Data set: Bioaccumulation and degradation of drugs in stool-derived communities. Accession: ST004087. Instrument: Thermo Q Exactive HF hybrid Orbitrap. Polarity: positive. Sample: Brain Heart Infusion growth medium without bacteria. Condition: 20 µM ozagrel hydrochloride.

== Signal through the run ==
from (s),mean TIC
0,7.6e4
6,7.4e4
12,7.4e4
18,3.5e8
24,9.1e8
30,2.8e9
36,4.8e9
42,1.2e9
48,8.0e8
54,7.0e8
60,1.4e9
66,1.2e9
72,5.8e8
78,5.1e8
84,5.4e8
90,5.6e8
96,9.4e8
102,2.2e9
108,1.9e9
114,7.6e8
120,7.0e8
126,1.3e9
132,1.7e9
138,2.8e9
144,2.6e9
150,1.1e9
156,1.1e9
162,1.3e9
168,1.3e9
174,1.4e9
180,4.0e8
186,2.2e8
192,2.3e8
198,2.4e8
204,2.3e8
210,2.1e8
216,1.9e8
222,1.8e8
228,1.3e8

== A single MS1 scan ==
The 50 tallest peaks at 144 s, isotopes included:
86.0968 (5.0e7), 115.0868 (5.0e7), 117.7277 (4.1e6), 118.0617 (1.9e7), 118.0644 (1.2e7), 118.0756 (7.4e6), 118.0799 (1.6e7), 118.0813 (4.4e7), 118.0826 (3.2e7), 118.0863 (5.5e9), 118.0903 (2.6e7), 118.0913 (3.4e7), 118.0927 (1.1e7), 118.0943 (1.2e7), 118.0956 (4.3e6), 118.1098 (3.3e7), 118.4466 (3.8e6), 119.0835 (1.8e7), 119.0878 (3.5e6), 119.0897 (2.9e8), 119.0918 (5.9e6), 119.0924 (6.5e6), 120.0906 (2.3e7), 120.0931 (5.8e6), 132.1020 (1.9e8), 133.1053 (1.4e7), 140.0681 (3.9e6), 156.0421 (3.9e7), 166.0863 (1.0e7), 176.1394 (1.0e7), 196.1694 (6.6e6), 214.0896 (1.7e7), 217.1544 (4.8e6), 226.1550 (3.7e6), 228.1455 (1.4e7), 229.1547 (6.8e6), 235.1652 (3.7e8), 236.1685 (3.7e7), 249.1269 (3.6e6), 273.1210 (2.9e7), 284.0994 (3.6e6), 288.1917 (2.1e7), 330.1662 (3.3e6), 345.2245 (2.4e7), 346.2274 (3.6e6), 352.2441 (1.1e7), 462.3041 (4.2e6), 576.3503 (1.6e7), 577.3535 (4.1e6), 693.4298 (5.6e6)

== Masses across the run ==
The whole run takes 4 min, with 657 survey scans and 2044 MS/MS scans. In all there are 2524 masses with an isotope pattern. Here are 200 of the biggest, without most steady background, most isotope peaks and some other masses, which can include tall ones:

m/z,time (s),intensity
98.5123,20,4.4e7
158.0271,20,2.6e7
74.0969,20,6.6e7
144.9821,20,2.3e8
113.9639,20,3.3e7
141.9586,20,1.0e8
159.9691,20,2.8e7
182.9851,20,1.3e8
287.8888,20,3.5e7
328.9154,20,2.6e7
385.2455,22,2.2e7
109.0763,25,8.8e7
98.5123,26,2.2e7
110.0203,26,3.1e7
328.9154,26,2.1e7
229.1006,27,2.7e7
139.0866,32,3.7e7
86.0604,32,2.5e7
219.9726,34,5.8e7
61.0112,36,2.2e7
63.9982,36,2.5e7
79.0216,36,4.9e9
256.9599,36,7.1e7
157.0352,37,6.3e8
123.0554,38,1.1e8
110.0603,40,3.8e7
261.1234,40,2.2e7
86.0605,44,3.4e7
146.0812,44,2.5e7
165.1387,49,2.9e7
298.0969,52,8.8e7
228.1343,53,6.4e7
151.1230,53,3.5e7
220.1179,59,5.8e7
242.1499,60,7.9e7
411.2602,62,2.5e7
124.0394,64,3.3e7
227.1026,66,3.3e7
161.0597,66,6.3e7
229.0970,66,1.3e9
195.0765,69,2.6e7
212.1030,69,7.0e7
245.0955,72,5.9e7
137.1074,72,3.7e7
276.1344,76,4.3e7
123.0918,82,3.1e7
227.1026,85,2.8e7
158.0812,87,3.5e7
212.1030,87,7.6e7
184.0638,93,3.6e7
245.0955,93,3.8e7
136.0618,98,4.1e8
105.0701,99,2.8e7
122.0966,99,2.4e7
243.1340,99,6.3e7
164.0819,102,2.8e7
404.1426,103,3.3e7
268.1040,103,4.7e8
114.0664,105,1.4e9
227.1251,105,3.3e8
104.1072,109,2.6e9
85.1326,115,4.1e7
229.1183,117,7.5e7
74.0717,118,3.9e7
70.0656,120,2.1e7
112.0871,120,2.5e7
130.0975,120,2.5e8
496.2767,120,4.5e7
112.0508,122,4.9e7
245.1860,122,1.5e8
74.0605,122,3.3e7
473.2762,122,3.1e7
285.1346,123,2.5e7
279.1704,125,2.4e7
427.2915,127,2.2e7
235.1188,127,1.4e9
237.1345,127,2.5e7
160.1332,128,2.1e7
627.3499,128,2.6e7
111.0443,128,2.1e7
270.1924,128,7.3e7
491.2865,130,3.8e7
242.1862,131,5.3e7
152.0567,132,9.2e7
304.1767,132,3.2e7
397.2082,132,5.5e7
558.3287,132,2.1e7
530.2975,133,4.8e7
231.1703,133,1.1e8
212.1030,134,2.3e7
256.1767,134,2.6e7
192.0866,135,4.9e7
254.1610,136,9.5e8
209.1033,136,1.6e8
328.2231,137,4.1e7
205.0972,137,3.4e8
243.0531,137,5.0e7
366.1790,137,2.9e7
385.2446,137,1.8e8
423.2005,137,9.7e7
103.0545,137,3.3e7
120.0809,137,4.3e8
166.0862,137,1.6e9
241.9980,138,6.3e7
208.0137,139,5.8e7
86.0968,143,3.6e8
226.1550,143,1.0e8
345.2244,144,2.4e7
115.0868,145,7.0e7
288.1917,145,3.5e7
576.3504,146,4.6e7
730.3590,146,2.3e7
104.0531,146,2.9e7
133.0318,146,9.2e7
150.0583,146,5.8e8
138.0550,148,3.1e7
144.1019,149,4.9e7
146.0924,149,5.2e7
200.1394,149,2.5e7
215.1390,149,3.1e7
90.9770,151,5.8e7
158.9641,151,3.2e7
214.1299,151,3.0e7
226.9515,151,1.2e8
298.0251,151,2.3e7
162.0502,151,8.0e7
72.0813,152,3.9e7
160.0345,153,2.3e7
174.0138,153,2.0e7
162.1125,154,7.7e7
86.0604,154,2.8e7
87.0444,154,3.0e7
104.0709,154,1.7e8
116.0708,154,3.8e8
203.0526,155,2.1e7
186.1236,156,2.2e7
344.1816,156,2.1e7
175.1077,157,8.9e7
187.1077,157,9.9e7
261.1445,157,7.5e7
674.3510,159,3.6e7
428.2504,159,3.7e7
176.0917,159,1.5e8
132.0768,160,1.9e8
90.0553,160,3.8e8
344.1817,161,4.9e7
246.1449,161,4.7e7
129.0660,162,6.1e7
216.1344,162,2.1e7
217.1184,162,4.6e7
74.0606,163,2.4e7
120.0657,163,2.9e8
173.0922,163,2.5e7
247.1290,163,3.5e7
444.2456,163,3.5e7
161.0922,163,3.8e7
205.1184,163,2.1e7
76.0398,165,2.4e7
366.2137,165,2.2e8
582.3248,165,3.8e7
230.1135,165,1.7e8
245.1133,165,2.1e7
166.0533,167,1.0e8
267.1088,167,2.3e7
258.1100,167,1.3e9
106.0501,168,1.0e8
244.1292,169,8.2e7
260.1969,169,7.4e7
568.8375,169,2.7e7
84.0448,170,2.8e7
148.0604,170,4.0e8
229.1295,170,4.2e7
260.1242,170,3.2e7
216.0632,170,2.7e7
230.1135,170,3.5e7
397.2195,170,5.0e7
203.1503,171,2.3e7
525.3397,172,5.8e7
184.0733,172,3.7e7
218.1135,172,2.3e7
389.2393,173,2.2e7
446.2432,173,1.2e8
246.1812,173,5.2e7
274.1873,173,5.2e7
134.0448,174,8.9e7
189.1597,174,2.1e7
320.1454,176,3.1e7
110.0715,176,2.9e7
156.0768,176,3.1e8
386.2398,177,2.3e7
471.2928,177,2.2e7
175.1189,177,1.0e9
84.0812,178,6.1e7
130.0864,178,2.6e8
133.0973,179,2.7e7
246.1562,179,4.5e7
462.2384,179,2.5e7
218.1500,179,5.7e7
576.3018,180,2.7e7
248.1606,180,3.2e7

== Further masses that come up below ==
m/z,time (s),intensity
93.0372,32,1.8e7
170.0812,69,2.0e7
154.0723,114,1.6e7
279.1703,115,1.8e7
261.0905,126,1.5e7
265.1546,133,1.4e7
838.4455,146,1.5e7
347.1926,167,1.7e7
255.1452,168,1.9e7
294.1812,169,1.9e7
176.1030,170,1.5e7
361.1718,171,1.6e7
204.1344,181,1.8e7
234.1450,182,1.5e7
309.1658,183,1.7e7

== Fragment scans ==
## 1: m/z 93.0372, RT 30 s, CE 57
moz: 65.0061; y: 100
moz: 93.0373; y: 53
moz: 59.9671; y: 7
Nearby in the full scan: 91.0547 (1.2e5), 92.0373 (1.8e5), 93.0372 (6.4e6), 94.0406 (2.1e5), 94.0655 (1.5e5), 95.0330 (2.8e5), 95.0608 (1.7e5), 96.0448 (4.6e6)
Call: Tentatively 1-methylsulfinylethane, CCS(C)=O (C3H8OS, [M+H]+). (p = 0.51).
Ranked candidates for C3H8OS [M+H]+:
1-methylsulfinylethane, CCS(C)=O, p=51%
something else, p=49%
Fragment ions:
93.0373 precursor
65.0061 CH5OS+

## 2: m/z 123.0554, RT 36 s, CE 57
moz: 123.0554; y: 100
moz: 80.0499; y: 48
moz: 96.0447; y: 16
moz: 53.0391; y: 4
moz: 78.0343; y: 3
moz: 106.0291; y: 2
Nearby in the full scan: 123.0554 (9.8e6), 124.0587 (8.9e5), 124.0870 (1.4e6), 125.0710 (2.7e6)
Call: C6H6N2O, seen as [M+H]+. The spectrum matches Nicotinamide, NC(=O)c1cccnc1 (MSI level 2).
Fragment ions:
123.0554 precursor
106.0291 C6H4NO+
96.0447 C5H6NO+
80.0499 C5H6N+
78.0343 C5H4N+
53.0391 C4H5+

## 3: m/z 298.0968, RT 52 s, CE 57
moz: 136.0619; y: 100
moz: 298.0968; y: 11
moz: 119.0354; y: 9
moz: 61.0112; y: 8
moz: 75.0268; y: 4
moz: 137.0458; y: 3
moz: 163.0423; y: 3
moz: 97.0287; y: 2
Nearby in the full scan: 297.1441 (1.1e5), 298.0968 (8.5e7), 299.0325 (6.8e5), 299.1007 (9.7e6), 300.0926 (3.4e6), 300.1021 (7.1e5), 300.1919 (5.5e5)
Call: 5'-methylthioadenosine, C11H15N5O3S, [M+H]+, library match (level 2). SMILES CSCC1OC(n2cnc3c(N)ncnc32)C(O)C1O Regioisomers cannot be ruled out by MS2.
Fragment ions:
298.0968 precursor
137.0458 C5H5N4O+
136.0619 C5H6N5+ protonated adenine
119.0354 C5H3N4+
97.0287 C5H5O2+
75.0268 C3H7S+
61.0112 C2H5S+

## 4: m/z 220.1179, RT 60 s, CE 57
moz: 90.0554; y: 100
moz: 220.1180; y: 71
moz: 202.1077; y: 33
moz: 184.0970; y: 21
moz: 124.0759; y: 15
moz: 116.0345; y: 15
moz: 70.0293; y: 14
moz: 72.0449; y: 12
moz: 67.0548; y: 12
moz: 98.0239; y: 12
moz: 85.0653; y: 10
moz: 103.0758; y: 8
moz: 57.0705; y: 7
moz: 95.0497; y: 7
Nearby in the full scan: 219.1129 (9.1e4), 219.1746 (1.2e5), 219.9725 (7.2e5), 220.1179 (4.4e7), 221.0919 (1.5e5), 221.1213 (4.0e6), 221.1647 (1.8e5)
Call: Neutral formula C9H17NO5 ([M+H]+); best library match pantothenic acid, SMILES CC(C)(CO)C(O)C(=O)NCCC(=O)O. Belongs to Organooxygen compounds.
Fragment ions:
220.1180 precursor
202.1077 C9H16NO4+
184.0970 C9H14NO3+
124.0759 C7H10NO+
116.0345 C4H6NO3+
103.0758 C5H11O2+
98.0239 C4H4NO2+
95.0497 C6H7O+
90.0554 C3H8NO2+
85.0653 C5H9O+
72.0449 C3H6NO+
70.0293 C3H4NO+
67.0548 C5H7+
57.0705 C4H9+

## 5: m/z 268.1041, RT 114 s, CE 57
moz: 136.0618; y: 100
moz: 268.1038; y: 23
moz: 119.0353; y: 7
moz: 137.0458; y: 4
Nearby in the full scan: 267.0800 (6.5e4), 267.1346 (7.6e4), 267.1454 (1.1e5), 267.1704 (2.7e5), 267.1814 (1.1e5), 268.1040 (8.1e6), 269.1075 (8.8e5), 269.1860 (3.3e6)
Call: Neutral formula C10H13N5O4 ([M+H]+); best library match Adenosine, SMILES Nc1ncnc2c1ncn2C1OC(CO)C(O)C1O. A positional isomer or stereoisomer could give the same spectrum. Belongs to Purine nucleosides.
Fragment ions:
268.1038 precursor
137.0458 C5H5N4O+
136.0618 C5H6N5+ protonated adenine
119.0353 C5H3N4+

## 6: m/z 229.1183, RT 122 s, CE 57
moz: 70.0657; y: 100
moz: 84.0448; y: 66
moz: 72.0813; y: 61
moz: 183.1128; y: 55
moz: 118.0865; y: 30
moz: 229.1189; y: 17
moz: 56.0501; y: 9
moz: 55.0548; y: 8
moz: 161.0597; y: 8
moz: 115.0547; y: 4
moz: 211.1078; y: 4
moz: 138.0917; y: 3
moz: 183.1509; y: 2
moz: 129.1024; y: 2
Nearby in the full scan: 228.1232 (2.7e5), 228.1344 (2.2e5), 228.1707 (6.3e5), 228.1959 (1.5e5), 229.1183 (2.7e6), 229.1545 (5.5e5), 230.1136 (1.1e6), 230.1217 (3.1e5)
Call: C10H16N2O4, [M+H]+: Pyroglutamylvaline or an isomer (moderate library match). CC(C)C(NC(=O)C1CCC(=O)N1)C(=O)O.
Fragment ions:
229.1189 precursor
211.1078 C10H15N2O3+
183.1128 C9H15N2O2+
138.0917 C8H12NO+
118.0865 C5H12NO2+
84.0448 C4H6NO+
72.0813 C4H10N+
70.0657 C4H8N+
56.0501 C3H6N+
55.0548 C4H7+

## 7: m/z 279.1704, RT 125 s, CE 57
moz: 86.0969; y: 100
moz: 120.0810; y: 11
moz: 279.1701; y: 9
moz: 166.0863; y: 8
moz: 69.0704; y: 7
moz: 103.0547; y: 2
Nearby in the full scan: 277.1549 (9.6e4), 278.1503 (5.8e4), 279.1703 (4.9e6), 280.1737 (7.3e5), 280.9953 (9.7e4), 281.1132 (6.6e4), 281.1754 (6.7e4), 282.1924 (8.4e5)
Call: [M+H]+ of C15H22N2O3; a weak lead is H-Leu-Phe-OH, CC(C)CC(N)C(=O)NC(Cc1ccccc1)C(=O)O or something close to it. (p = 0.52). Likely class: Carboxylic acids and derivatives.
Fragment ions:
279.1701 precursor
166.0863 C9H12NO2+
120.0810 C8H10N+
86.0969 C5H12N+
69.0704 C5H9+

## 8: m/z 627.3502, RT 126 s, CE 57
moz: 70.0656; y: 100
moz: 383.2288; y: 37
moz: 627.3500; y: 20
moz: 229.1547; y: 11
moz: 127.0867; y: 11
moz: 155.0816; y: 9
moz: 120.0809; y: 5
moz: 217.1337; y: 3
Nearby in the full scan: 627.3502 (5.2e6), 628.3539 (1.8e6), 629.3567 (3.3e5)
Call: [M+H]+ of C32H46N6O7; probably Isoleucine, L-prolyl-phenylalanyl-prolylglycyl-prolyl-, CCC(C)C(NC(=O)C1CCCN1C(=O)CNC(=O)C1CCCN1C(=O)C(Cc1ccccc1)NC(=O)C1CCCN1)C(=O)O or a near isomer. (p = 0.73). Likely class: Polypeptides.
Fragment ions:
627.3500 precursor
383.2288 C18H31N4O5+
229.1547 C11H21N2O3+
155.0816 C7H11N2O2+
127.0867 C6H11N2O+
120.0809 C8H10N+
70.0656 C4H8N+

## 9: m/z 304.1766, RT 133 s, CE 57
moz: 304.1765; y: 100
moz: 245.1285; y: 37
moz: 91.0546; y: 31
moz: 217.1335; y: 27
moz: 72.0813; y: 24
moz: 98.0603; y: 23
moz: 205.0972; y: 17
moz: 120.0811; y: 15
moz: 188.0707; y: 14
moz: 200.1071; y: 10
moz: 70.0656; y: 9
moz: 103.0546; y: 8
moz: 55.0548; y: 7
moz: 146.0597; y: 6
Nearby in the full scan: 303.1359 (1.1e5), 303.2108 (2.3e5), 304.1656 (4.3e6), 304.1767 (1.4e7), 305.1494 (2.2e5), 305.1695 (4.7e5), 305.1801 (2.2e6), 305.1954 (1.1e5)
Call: [M+H]+ of C15H21N5O2; probably N=C(N)NCCCC1NC(=O)C(Cc2ccccc2)NC1=O or a near isomer. (p = 0.71). Likely class: Carboxylic acids and derivatives.
Fragment ions:
304.1765 precursor
245.1285 C14H17N2O2+
217.1335 C13H17N2O+
205.0972 C11H13N2O2+
200.1071 C13H14NO+
188.0707 C11H10NO2+
146.0597 C9H8NO+
120.0811 C8H10N+
103.0546 C8H7+
98.0603 C5H8NO+
91.0546 C7H7+
72.0813 C4H10N+
70.0656 C4H8N+
55.0548 C4H7+

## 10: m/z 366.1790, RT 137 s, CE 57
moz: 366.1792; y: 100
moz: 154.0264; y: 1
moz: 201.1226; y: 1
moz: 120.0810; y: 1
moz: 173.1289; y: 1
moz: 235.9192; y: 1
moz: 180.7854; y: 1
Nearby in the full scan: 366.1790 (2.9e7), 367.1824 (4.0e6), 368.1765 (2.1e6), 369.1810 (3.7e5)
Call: [M+K]+ of C16H29N3O4; a weak lead is Leu-Val-Pro, CC(C)CC(N)C(=O)NC(C(=O)N1CCCC1C(=O)O)C(C)C or something close to it. Another ion of the same compound would help confirm this. (p = 0.51).
Fragment ions:
366.1792 precursor
173.1289 C8H17N2O2+
154.0264 C5H9KNO2+
120.0810 C8H10N+

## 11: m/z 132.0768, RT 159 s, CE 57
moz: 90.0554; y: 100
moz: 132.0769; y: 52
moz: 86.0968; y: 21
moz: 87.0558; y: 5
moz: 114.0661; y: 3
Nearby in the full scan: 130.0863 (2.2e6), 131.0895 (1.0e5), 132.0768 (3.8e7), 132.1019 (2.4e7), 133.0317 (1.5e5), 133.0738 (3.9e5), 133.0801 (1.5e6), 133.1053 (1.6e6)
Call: [M+H]+ of C4H9N3O2, probably Creatine, CN(CC(=O)O)C(=N)N. (p = 0.89). Likely class: Carboxylic acids and derivatives.
Ranked candidates for C4H9N3O2 [M+H]+:
Creatine, CN(CC(=O)O)C(=N)N, p=89%
something else, p=11%
Fragment ions:
132.0769 precursor
90.0554 C3H8NO2+
87.0558 C3H7N2O+

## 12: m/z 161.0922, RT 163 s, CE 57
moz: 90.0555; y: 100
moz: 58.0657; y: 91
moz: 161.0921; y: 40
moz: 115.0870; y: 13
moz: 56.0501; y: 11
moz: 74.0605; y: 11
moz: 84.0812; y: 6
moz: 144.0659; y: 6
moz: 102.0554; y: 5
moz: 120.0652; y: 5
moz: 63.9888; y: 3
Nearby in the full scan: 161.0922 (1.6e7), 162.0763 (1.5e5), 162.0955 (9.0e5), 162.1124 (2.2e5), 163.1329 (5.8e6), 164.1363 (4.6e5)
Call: [M+H]+ of C6H12N2O3; probably alanyl-L-alanine, CC(N)C(=O)NC(C)C(=O)O or a near isomer. (p = 0.71). Likely class: Carboxylic acids and derivatives.
Fragment ions:
161.0921 precursor
144.0659 C6H10NO3+
120.0652 C4H10NO3+
115.0870 C5H11N2O+
102.0554 C4H8NO2+
90.0555 C3H8NO2+
84.0812 C5H10N+
74.0605 C3H8NO+
58.0657 C3H8N+
56.0501 C3H6N+

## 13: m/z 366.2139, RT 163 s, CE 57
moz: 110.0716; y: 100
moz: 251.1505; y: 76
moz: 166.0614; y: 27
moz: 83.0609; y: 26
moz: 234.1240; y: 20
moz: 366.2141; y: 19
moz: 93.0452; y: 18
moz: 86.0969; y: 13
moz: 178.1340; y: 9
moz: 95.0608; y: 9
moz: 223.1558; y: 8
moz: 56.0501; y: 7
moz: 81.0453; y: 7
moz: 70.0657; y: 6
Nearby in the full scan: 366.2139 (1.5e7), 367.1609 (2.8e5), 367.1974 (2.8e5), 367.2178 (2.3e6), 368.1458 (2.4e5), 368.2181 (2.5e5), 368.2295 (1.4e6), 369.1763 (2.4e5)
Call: [M+H]+ of C17H27N5O4; a weak lead is CC(C)CC(N)C(=O)NC(Cc1cnc[nH]1)C(=O)N1CCCC1C(=O)O or something close to it. (p = 0.52).
Ranked candidates for C17H27N5O4 [M+H]+:
CC(C)CC(N)C(=O)NC(Cc1cnc[nH]1)C(=O)N1CCCC1C(=O)O, p=39%
CCC(C)C(N)C(=O)NC(Cc1cnc[nH]1)C(=O)N1CCCC1C(=O)O, p=17%
something else, p=44%
Fragment ions:
366.2141 precursor
251.1505 C12H19N4O2+
234.1240 C12H16N3O2+
223.1558 C11H19N4O+
178.1340 C10H16N3+
166.0614 C7H8N3O2+
110.0716 C5H8N3+
95.0608 C5H7N2+
93.0452 C5H5N2+
86.0969 C5H12N+
83.0609 C4H7N2+
81.0453 C4H5N2+
70.0657 C4H8N+
56.0501 C3H6N+

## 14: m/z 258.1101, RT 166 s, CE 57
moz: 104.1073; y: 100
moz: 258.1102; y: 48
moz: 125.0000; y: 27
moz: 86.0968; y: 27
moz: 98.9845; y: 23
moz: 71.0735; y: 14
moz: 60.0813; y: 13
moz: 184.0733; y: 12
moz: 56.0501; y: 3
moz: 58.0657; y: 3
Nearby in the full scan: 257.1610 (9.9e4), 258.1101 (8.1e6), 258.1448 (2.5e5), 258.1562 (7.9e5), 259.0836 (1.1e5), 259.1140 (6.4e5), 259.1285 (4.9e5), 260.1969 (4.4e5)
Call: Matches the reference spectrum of Glycero-3-phosphocholine. Formula C8H20NO6P, ion [M+H]+, structure C[N+](C)(C)CCOP(=O)([O-])OCC(O)CO. Isomers are not excluded. Belongs to Lipids and lipid-like molecules / Glycerophospholipids.
Fragment ions:
258.1102 precursor
184.0733 C5H15NO4P+
125.0000 C2H6O4P+
104.1073 C5H14NO+
98.9845 H4O4P+
86.0968 C5H12N+
60.0813 C3H10N+
58.0657 C3H8N+
56.0501 C3H6N+

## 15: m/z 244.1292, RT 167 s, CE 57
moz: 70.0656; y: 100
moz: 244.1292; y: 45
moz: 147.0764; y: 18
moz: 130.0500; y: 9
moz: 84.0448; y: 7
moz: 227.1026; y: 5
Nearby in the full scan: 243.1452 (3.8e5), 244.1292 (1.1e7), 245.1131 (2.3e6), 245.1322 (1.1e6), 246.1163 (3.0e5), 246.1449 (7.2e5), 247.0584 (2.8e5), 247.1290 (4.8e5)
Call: [M+H]+ of C10H17N3O4; probably Pro-Gln, NC(=O)CCC(NC(=O)C1CCCN1)C(=O)O or a near isomer. (p = 0.83). Likely class: Carboxylic acids and derivatives.
Fragment ions:
244.1292 precursor
227.1026 C10H15N2O4+
147.0764 C5H11N2O3+
130.0500 C5H8NO3+
84.0448 C4H6NO+
70.0656 C4H8N+

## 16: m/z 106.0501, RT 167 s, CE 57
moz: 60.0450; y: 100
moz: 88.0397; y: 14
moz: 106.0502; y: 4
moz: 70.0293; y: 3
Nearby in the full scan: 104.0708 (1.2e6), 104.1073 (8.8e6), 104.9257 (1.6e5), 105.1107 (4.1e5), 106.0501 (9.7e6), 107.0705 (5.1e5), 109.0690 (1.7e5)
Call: C3H7NO3, seen as [M+H]+; assigned to SERINE, NC(CO)C(=O)O. (p = 0.92). Likely class: Carboxylic acids and derivatives.
Ranked candidates for C3H7NO3 [M+H]+:
SERINE, NC(CO)C(=O)O, p=92%
something else, p=8%
Fragment ions:
106.0502 precursor
88.0397 C3H6NO2+
60.0450 C2H6NO+

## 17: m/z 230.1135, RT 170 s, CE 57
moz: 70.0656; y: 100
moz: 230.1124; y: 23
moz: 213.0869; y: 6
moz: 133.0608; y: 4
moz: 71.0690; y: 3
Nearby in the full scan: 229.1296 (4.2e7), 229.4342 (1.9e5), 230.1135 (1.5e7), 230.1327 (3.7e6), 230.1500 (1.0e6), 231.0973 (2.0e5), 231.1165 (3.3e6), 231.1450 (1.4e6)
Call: [M+H]+ of C9H15N3O4; a weak lead is prolylasparagine, NC(=O)CC(NC(=O)C1CCCN1)C(=O)O or something close to it. (p = 0.69).
Fragment ions:
230.1124 precursor
213.0869 C9H13N2O4+
133.0608 C4H9N2O3+
70.0656 C4H8N+

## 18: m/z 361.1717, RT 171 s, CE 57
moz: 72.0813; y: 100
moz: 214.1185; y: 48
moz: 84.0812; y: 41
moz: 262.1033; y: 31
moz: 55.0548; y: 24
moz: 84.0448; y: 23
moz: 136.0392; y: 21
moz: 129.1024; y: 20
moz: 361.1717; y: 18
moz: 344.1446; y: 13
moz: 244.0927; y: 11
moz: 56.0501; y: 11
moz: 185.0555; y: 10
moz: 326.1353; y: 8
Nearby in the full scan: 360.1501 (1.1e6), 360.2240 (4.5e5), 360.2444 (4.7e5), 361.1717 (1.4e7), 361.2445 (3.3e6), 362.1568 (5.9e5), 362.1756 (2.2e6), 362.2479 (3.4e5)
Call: [M+H]+ of C14H24N4O7; a weak lead is Val-Asn-Glu, CC(C)C(N)C(=O)NC(CC(N)=O)C(=O)NC(CCC(=O)O)C(=O)O or something close to it. (p = 0.59).
Fragment ions:
361.1717 precursor
326.1353 C14H20N3O6+
262.1033 C9H16N3O6+
244.0927 C9H14N3O5+
214.1185 C9H16N3O3+
185.0555 C7H9N2O4+
136.0392 C7H6NO2+
129.1024 C6H13N2O+
84.0812 C5H10N+
84.0448 C4H6NO+
72.0813 C4H10N+
56.0501 C3H6N+
55.0548 C4H7+

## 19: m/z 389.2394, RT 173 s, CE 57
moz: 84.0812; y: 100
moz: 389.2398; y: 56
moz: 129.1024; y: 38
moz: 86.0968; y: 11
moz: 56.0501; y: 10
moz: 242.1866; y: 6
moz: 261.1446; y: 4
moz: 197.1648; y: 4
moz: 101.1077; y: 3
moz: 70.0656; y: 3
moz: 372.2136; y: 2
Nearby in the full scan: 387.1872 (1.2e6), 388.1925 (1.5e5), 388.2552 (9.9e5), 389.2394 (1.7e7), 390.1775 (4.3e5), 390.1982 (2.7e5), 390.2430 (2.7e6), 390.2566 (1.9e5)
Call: [M+H]+ of C17H32N4O6; a weak lead is Lys-Ile-Glu, CCC(C)C(NC(=O)C(N)CCCCN)C(=O)NC(CCC(=O)O)C(=O)O or something close to it. (p = 0.51). Likely class: Polypeptides.
Ranked candidates for C17H32N4O6 [M+H]+:
Lys-Ile-Glu, CCC(C)C(NC(=O)C(N)CCCCN)C(=O)NC(CCC(=O)O)C(=O)O, p=30%
Lys-Leu-Glu, CC(C)CC(NC(=O)C(N)CCCCN)C(=O)NC(CCC(=O)O)C(=O)O, p=11%
something else, p=59%
Fragment ions:
389.2398 precursor
261.1446 C11H21N2O5+
242.1866 C12H24N3O2+
129.1024 C6H13N2O+
86.0968 C5H12N+
84.0812 C5H10N+
56.0501 C3H6N+

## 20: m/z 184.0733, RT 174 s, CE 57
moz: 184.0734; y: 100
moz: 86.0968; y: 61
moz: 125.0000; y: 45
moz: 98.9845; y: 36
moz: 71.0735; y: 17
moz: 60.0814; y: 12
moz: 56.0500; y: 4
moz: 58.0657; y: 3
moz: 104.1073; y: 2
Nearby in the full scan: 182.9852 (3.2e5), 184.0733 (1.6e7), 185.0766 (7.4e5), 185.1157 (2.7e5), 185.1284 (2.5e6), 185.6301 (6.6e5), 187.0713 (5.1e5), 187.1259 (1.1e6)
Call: Level 2: Phosphocholine | C5H15NO4P | [M]+ | C[N+](C)(C)CCOP(=O)(O)O A positional isomer or stereoisomer could give the same spectrum.
Fragment ions:
184.0734 precursor
125.0000 C2H6O4P+
104.1073 C5H14NO+ choline
98.9845 H4O4P+
86.0968 C5H12N+
60.0814 C3H10N+ protonated trimethylamine
58.0657 C3H8N+ dimethyliminium
56.0500 C3H6N+

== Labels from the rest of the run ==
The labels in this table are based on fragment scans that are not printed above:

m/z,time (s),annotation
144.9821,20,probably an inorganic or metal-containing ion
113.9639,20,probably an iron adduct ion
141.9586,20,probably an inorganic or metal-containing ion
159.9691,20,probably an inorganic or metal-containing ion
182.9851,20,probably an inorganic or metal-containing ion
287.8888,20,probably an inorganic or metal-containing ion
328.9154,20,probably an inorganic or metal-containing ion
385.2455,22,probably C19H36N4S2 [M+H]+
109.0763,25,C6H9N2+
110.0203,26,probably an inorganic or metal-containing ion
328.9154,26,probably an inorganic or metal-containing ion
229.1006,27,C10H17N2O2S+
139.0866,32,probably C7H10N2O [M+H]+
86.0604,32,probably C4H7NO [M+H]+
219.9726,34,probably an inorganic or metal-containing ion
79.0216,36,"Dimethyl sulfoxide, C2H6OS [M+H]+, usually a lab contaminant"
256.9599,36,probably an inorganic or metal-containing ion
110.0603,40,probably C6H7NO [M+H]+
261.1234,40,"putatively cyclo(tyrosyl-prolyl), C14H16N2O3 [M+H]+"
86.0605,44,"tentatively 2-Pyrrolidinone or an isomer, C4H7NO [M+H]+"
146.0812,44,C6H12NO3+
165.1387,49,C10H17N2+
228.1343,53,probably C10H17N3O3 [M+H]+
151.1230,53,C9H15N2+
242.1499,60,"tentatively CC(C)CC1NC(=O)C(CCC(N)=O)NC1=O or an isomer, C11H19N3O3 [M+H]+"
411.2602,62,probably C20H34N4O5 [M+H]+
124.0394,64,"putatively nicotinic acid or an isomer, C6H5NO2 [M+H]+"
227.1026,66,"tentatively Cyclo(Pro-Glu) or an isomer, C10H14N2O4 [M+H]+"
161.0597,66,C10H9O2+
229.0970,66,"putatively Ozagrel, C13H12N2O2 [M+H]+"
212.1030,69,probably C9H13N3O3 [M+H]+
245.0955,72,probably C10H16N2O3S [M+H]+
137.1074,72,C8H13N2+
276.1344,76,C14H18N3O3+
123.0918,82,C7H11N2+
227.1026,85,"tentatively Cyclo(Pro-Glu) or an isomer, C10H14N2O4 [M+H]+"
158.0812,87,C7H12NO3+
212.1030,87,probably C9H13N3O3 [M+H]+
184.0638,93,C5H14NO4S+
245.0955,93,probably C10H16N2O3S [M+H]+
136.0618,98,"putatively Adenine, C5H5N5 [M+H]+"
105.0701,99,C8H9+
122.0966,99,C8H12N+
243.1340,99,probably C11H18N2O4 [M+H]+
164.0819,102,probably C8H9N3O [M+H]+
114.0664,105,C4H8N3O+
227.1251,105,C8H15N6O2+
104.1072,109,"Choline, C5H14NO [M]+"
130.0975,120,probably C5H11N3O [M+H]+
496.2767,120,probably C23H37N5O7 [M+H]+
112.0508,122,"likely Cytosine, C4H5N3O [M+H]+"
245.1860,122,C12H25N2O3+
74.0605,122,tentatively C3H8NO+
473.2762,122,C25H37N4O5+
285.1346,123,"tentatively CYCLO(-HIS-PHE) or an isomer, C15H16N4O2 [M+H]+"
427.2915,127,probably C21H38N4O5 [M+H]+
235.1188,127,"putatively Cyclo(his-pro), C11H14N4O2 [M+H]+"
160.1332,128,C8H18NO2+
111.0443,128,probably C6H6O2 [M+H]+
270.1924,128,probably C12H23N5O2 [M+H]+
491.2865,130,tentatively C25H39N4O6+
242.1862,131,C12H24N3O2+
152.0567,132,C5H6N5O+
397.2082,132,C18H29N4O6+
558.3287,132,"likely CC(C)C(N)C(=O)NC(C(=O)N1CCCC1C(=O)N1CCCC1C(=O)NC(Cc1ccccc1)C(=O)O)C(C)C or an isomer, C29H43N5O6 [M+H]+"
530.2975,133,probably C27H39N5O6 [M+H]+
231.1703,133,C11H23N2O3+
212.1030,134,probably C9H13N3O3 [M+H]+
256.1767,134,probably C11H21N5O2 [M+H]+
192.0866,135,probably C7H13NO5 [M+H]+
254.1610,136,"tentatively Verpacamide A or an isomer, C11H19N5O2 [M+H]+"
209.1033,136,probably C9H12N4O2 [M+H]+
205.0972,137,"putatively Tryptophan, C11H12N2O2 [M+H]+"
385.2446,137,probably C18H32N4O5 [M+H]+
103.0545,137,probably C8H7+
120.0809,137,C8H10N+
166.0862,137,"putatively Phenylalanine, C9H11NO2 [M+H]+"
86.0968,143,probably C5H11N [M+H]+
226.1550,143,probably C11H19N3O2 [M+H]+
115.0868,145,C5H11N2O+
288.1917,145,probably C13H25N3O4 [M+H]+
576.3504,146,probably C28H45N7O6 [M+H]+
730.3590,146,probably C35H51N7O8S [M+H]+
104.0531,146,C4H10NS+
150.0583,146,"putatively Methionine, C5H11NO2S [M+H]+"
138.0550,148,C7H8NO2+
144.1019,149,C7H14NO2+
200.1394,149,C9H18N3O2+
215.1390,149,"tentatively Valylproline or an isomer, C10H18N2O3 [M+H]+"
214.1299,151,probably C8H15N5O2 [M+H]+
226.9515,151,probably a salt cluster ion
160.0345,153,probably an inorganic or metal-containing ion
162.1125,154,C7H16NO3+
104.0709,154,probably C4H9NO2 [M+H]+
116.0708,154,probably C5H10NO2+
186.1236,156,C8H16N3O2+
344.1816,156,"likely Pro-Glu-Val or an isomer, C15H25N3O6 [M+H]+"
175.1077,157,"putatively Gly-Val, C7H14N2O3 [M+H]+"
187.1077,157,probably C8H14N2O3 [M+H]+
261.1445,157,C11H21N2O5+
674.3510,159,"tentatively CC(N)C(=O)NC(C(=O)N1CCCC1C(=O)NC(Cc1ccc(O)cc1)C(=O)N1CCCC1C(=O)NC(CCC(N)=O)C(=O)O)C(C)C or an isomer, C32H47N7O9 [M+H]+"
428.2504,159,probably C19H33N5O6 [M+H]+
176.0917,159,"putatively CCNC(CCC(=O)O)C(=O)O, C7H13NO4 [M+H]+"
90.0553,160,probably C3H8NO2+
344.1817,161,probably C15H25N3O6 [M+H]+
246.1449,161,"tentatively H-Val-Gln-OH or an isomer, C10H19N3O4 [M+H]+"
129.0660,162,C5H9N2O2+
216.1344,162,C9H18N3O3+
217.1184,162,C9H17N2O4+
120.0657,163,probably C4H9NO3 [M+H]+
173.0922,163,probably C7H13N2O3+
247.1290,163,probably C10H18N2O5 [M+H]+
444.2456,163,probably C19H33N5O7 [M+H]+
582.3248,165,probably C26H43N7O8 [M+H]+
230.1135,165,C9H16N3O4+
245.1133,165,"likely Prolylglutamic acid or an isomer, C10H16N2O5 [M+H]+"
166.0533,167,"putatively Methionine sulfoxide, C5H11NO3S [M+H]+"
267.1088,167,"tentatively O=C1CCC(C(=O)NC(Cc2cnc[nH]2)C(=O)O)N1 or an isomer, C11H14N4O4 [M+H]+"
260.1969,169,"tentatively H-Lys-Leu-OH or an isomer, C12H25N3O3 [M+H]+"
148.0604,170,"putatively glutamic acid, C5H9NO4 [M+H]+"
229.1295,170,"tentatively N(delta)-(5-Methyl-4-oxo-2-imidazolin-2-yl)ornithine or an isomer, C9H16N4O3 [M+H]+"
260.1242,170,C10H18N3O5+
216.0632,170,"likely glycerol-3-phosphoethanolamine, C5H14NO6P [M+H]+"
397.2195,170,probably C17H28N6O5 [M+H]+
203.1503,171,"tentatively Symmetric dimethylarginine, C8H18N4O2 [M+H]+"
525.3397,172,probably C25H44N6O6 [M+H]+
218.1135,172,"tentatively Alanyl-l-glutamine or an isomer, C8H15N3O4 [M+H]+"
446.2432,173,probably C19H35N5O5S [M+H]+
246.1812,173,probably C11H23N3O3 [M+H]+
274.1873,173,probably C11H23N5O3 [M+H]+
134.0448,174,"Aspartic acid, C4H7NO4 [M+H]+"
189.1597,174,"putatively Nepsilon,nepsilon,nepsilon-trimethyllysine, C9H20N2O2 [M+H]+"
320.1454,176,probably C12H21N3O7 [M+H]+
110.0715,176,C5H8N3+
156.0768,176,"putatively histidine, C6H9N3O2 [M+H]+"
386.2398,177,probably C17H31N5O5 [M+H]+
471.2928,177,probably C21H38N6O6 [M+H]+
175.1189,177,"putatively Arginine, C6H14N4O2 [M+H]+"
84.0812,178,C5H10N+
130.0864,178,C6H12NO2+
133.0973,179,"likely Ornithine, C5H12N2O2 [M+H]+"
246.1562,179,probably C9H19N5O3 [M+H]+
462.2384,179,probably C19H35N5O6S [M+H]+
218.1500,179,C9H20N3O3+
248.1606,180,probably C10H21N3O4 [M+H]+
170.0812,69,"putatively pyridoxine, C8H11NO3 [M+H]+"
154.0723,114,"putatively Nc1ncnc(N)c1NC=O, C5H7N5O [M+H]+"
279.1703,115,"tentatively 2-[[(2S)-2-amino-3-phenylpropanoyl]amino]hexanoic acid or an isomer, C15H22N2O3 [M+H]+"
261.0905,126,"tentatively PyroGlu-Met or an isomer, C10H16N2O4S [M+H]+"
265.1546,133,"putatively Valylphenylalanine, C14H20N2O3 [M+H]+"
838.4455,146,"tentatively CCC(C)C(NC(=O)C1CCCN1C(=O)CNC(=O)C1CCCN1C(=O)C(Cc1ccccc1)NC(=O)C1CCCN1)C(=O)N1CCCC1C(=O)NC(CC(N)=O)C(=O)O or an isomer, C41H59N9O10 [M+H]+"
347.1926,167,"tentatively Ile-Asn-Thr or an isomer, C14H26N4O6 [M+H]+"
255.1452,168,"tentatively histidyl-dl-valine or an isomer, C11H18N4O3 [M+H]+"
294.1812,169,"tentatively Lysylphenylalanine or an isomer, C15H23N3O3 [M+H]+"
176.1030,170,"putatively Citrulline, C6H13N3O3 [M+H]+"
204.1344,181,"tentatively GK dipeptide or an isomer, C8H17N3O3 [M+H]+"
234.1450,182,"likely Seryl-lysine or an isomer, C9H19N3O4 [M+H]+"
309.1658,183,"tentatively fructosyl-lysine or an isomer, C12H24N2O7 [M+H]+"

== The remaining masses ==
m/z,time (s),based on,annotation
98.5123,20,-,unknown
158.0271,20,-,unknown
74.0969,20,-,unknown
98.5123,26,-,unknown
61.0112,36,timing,"probably [M+H-H2O]+ of the molecule that gives 79.0216 (Dimethyl sulfoxide), usually a lab contaminant"
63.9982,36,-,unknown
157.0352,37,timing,"probably [2M+H]+ of the molecule that gives 79.0216 (Dimethyl sulfoxide), usually a lab contaminant"
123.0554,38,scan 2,"putatively Nicotinamide, C6H6N2O [M+H]+"
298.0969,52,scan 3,"putatively 5'-methylthioadenosine, C11H15N5O3S [M+H]+"
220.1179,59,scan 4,"putatively pantothenic acid, C9H17NO5 [M+H]+"
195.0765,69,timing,probably [M+H-NH3]+ of the molecule that gives 212.1030 (C9H13N3O3)
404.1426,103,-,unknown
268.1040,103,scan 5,"putatively Adenosine, C10H13N5O4 [M+H]+"
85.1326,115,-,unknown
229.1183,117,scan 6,"tentatively Pyroglutamylvaline or an isomer, C10H16N2O4 [M+H]+"
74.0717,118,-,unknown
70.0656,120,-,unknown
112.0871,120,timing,probably [M+H-H2O]+ of the molecule that gives 130.0975 (C5H11N3O)
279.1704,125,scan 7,"tentatively H-Leu-Phe-OH or an isomer, C15H22N2O3 [M+H]+"
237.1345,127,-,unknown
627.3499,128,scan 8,"likely Isoleucine, L-prolyl-phenylalanyl-prolylglycyl-prolyl- or an isomer, C32H46N6O7 [M+H]+"
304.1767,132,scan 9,"likely N=C(N)NCCCC1NC(=O)C(Cc2ccccc2)NC1=O or an isomer, C15H21N5O2 [M+H]+"
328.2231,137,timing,probably [M+H]+ of the molecule that gives 366.1790 (tentatively Leu-Val-Pro or an isomer)
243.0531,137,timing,probably [M+K]+ of the molecule that gives 205.0972 (putatively Tryptophan)
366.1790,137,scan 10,"tentatively Leu-Val-Pro or an isomer, C16H29N3O4 [M+K]+"
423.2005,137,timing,probably [M+K]+ of the molecule that gives 385.2446 (C18H32N4O5)
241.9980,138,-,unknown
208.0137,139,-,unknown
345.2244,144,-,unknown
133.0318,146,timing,probably [M+H-NH3]+ of the molecule that gives 150.0583 (putatively Methionine)
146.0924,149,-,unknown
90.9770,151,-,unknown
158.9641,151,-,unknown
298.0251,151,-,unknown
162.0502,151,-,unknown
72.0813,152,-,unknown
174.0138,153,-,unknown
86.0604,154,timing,probably [M+H-H2O]+ of the molecule that gives 104.0709 (C4H9NO2)
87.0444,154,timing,probably [M+H-NH3]+ of the molecule that gives 104.0709 (C4H9NO2)
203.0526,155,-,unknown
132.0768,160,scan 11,"likely Creatine, C4H9N3O2 [M+H]+"
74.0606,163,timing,probably an in-source fragment of the molecule that gives 161.0922 (likely alanyl-L-alanine or an isomer)
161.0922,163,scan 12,"likely alanyl-L-alanine or an isomer, C6H12N2O3 [M+H]+"
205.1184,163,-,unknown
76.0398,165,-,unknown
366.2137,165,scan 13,"tentatively CC(C)CC(N)C(=O)NC(Cc1cnc[nH]1)C(=O)N1CCCC1C(=O)O or an isomer, C17H27N5O4 [M+H]+"
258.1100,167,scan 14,"putatively Glycero-3-phosphocholine, C8H20NO6P [M+H]+"
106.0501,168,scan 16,"SERINE, C3H7NO3 [M+H]+"
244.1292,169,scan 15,"likely Pro-Gln or an isomer, C10H17N3O4 [M+H]+"
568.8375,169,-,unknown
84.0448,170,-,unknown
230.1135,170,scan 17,"tentatively prolylasparagine or an isomer, C9H15N3O4 [M+H]+"
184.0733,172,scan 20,"putatively Phosphocholine, C5H15NO4P [M]+"
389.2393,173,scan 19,"tentatively Lys-Ile-Glu or an isomer, C17H32N4O6 [M+H]+"
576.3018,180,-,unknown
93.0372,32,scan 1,"tentatively 1-methylsulfinylethane, C3H8OS [M+H]+"
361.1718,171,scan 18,"tentatively Val-Asn-Glu or an isomer, C14H24N4O7 [M+H]+"

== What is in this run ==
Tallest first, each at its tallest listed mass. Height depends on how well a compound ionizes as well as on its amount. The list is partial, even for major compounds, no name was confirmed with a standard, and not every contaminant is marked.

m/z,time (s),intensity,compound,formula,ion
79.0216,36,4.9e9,"Dimethyl sulfoxide, usually a lab contaminant",C2H6OS,[M+H]+
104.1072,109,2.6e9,Choline,C5H14NO,[M]+
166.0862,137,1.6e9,putatively Phenylalanine,C9H11NO2,[M+H]+
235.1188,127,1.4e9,putatively Cyclo(his-pro),C11H14N4O2,[M+H]+
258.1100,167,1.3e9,putatively Glycero-3-phosphocholine,C8H20NO6P,[M+H]+
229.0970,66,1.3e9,putatively Ozagrel,C13H12N2O2,[M+H]+
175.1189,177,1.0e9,putatively Arginine,C6H14N4O2,[M+H]+
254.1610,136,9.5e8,tentatively Verpacamide A or an isomer,C11H19N5O2,[M+H]+
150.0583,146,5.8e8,putatively Methionine,C5H11NO2S,[M+H]+
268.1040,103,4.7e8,putatively Adenosine,C10H13N5O4,[M+H]+
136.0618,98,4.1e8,putatively Adenine,C5H5N5,[M+H]+
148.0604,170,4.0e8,putatively glutamic acid,C5H9NO4,[M+H]+
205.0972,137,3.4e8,putatively Tryptophan,C11H12N2O2,[M+H]+
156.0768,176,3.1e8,putatively histidine,C6H9N3O2,[M+H]+
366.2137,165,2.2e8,tentatively CC(C)CC(N)C(=O)NC(Cc1cnc[nH]1)C(=O)N1CCCC1C(=O)O or an isomer,C17H27N5O4,[M+H]+
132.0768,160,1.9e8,likely Creatine,C4H9N3O2,[M+H]+
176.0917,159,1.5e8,putatively CCNC(CCC(=O)O)C(=O)O,C7H13NO4,[M+H]+
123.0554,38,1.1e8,putatively Nicotinamide,C6H6N2O,[M+H]+
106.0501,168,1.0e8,SERINE,C3H7NO3,[M+H]+
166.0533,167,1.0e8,putatively Methionine sulfoxide,C5H11NO3S,[M+H]+
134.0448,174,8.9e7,Aspartic acid,C4H7NO4,[M+H]+
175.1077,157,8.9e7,putatively Gly-Val,C7H14N2O3,[M+H]+
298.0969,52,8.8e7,putatively 5'-methylthioadenosine,C11H15N5O3S,[M+H]+
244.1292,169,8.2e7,likely Pro-Gln or an isomer,C10H17N3O4,[M+H]+
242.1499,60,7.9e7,tentatively CC(C)CC1NC(=O)C(CCC(N)=O)NC1=O or an isomer,C11H19N3O3,[M+H]+
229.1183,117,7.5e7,tentatively Pyroglutamylvaline or an isomer,C10H16N2O4,[M+H]+
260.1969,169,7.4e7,tentatively H-Lys-Leu-OH or an isomer,C12H25N3O3,[M+H]+
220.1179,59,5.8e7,putatively pantothenic acid,C9H17NO5,[M+H]+
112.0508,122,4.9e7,likely Cytosine,C4H5N3O,[M+H]+
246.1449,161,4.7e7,tentatively H-Val-Gln-OH or an isomer,C10H19N3O4,[M+H]+
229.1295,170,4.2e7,tentatively N(delta)-(5-Methyl-4-oxo-2-imidazolin-2-yl)ornithine or an isomer,C9H16N4O3,[M+H]+
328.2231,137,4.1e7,tentatively Leu-Val-Pro or an isomer,C16H29N3O4,probably [M+H]+
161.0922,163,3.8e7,likely alanyl-L-alanine or an isomer,C6H12N2O3,[M+H]+
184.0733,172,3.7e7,putatively Phosphocholine,C5H15NO4P,[M]+
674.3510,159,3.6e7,tentatively CC(N)C(=O)NC(C(=O)N1CCCC1C(=O)NC(Cc1ccc(O)cc1)C(=O)N1CCCC1C(=O)NC(CCC(N)=O)C(=O)O)C(C)C or an isomer,C32H47N7O9,[M+H]+
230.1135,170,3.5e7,tentatively prolylasparagine or an isomer,C9H15N3O4,[M+H]+
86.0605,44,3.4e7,tentatively 2-Pyrrolidinone or an isomer,C4H7NO,[M+H]+
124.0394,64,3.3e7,putatively nicotinic acid or an isomer,C6H5NO2,[M+H]+
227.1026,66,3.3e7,tentatively Cyclo(Pro-Glu) or an isomer,C10H14N2O4,[M+H]+
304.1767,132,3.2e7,likely N=C(N)NCCCC1NC(=O)C(Cc2ccccc2)NC1=O or an isomer,C15H21N5O2,[M+H]+
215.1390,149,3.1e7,tentatively Valylproline or an isomer,C10H18N2O3,[M+H]+
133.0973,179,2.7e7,likely Ornithine,C5H12N2O2,[M+H]+
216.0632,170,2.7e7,likely glycerol-3-phosphoethanolamine,C5H14NO6P,[M+H]+
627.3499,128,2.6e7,"likely Isoleucine, L-prolyl-phenylalanyl-prolylglycyl-prolyl- or an isomer",C32H46N6O7,[M+H]+
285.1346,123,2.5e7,tentatively CYCLO(-HIS-PHE) or an isomer,C15H16N4O2,[M+H]+
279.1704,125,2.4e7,tentatively H-Leu-Phe-OH or an isomer,C15H22N2O3,[M+H]+
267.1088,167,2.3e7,tentatively O=C1CCC(C(=O)NC(Cc2cnc[nH]2)C(=O)O)N1 or an isomer,C11H14N4O4,[M+H]+
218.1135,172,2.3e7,tentatively Alanyl-l-glutamine or an isomer,C8H15N3O4,[M+H]+
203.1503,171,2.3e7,tentatively Symmetric dimethylarginine,C8H18N4O2,[M+H]+
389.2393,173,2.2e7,tentatively Lys-Ile-Glu or an isomer,C17H32N4O6,[M+H]+
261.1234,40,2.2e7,putatively cyclo(tyrosyl-prolyl),C14H16N2O3,[M+H]+
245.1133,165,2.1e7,likely Prolylglutamic acid or an isomer,C10H16N2O5,[M+H]+
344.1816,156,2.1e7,likely Pro-Glu-Val or an isomer,C15H25N3O6,[M+H]+
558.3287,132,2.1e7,likely CC(C)C(N)C(=O)NC(C(=O)N1CCCC1C(=O)N1CCCC1C(=O)NC(Cc1ccccc1)C(=O)O)C(C)C or an isomer,C29H43N5O6,[M+H]+
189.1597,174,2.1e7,"putatively Nepsilon,nepsilon,nepsilon-trimethyllysine",C9H20N2O2,[M+H]+
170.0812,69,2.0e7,putatively pyridoxine,C8H11NO3,[M+H]+
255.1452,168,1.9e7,tentatively histidyl-dl-valine or an isomer,C11H18N4O3,[M+H]+
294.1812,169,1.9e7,tentatively Lysylphenylalanine or an isomer,C15H23N3O3,[M+H]+
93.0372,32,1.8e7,tentatively 1-methylsulfinylethane,C3H8OS,[M+H]+
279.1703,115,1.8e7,tentatively 2-[[(2S)-2-amino-3-phenylpropanoyl]amino]hexanoic acid or an isomer,C15H22N2O3,[M+H]+
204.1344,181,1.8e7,tentatively GK dipeptide or an isomer,C8H17N3O3,[M+H]+
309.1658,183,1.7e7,tentatively fructosyl-lysine or an isomer,C12H24N2O7,[M+H]+
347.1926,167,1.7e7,tentatively Ile-Asn-Thr or an isomer,C14H26N4O6,[M+H]+
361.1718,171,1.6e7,tentatively Val-Asn-Glu or an isomer,C14H24N4O7,[M+H]+
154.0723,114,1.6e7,putatively Nc1ncnc(N)c1NC=O,C5H7N5O,[M+H]+
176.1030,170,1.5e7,putatively Citrulline,C6H13N3O3,[M+H]+
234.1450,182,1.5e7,likely Seryl-lysine or an isomer,C9H19N3O4,[M+H]+
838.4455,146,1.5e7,tentatively CCC(C)C(NC(=O)C1CCCN1C(=O)CNC(=O)C1CCCN1C(=O)C(Cc1ccccc1)NC(=O)C1CCCN1)C(=O)N1CCCC1C(=O)NC(CC(N)=O)C(=O)O or an isomer,C41H59N9O10,[M+H]+
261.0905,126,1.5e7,tentatively PyroGlu-Met or an isomer,C10H16N2O4S,[M+H]+
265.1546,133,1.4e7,putatively Valylphenylalanine,C14H20N2O3,[M+H]+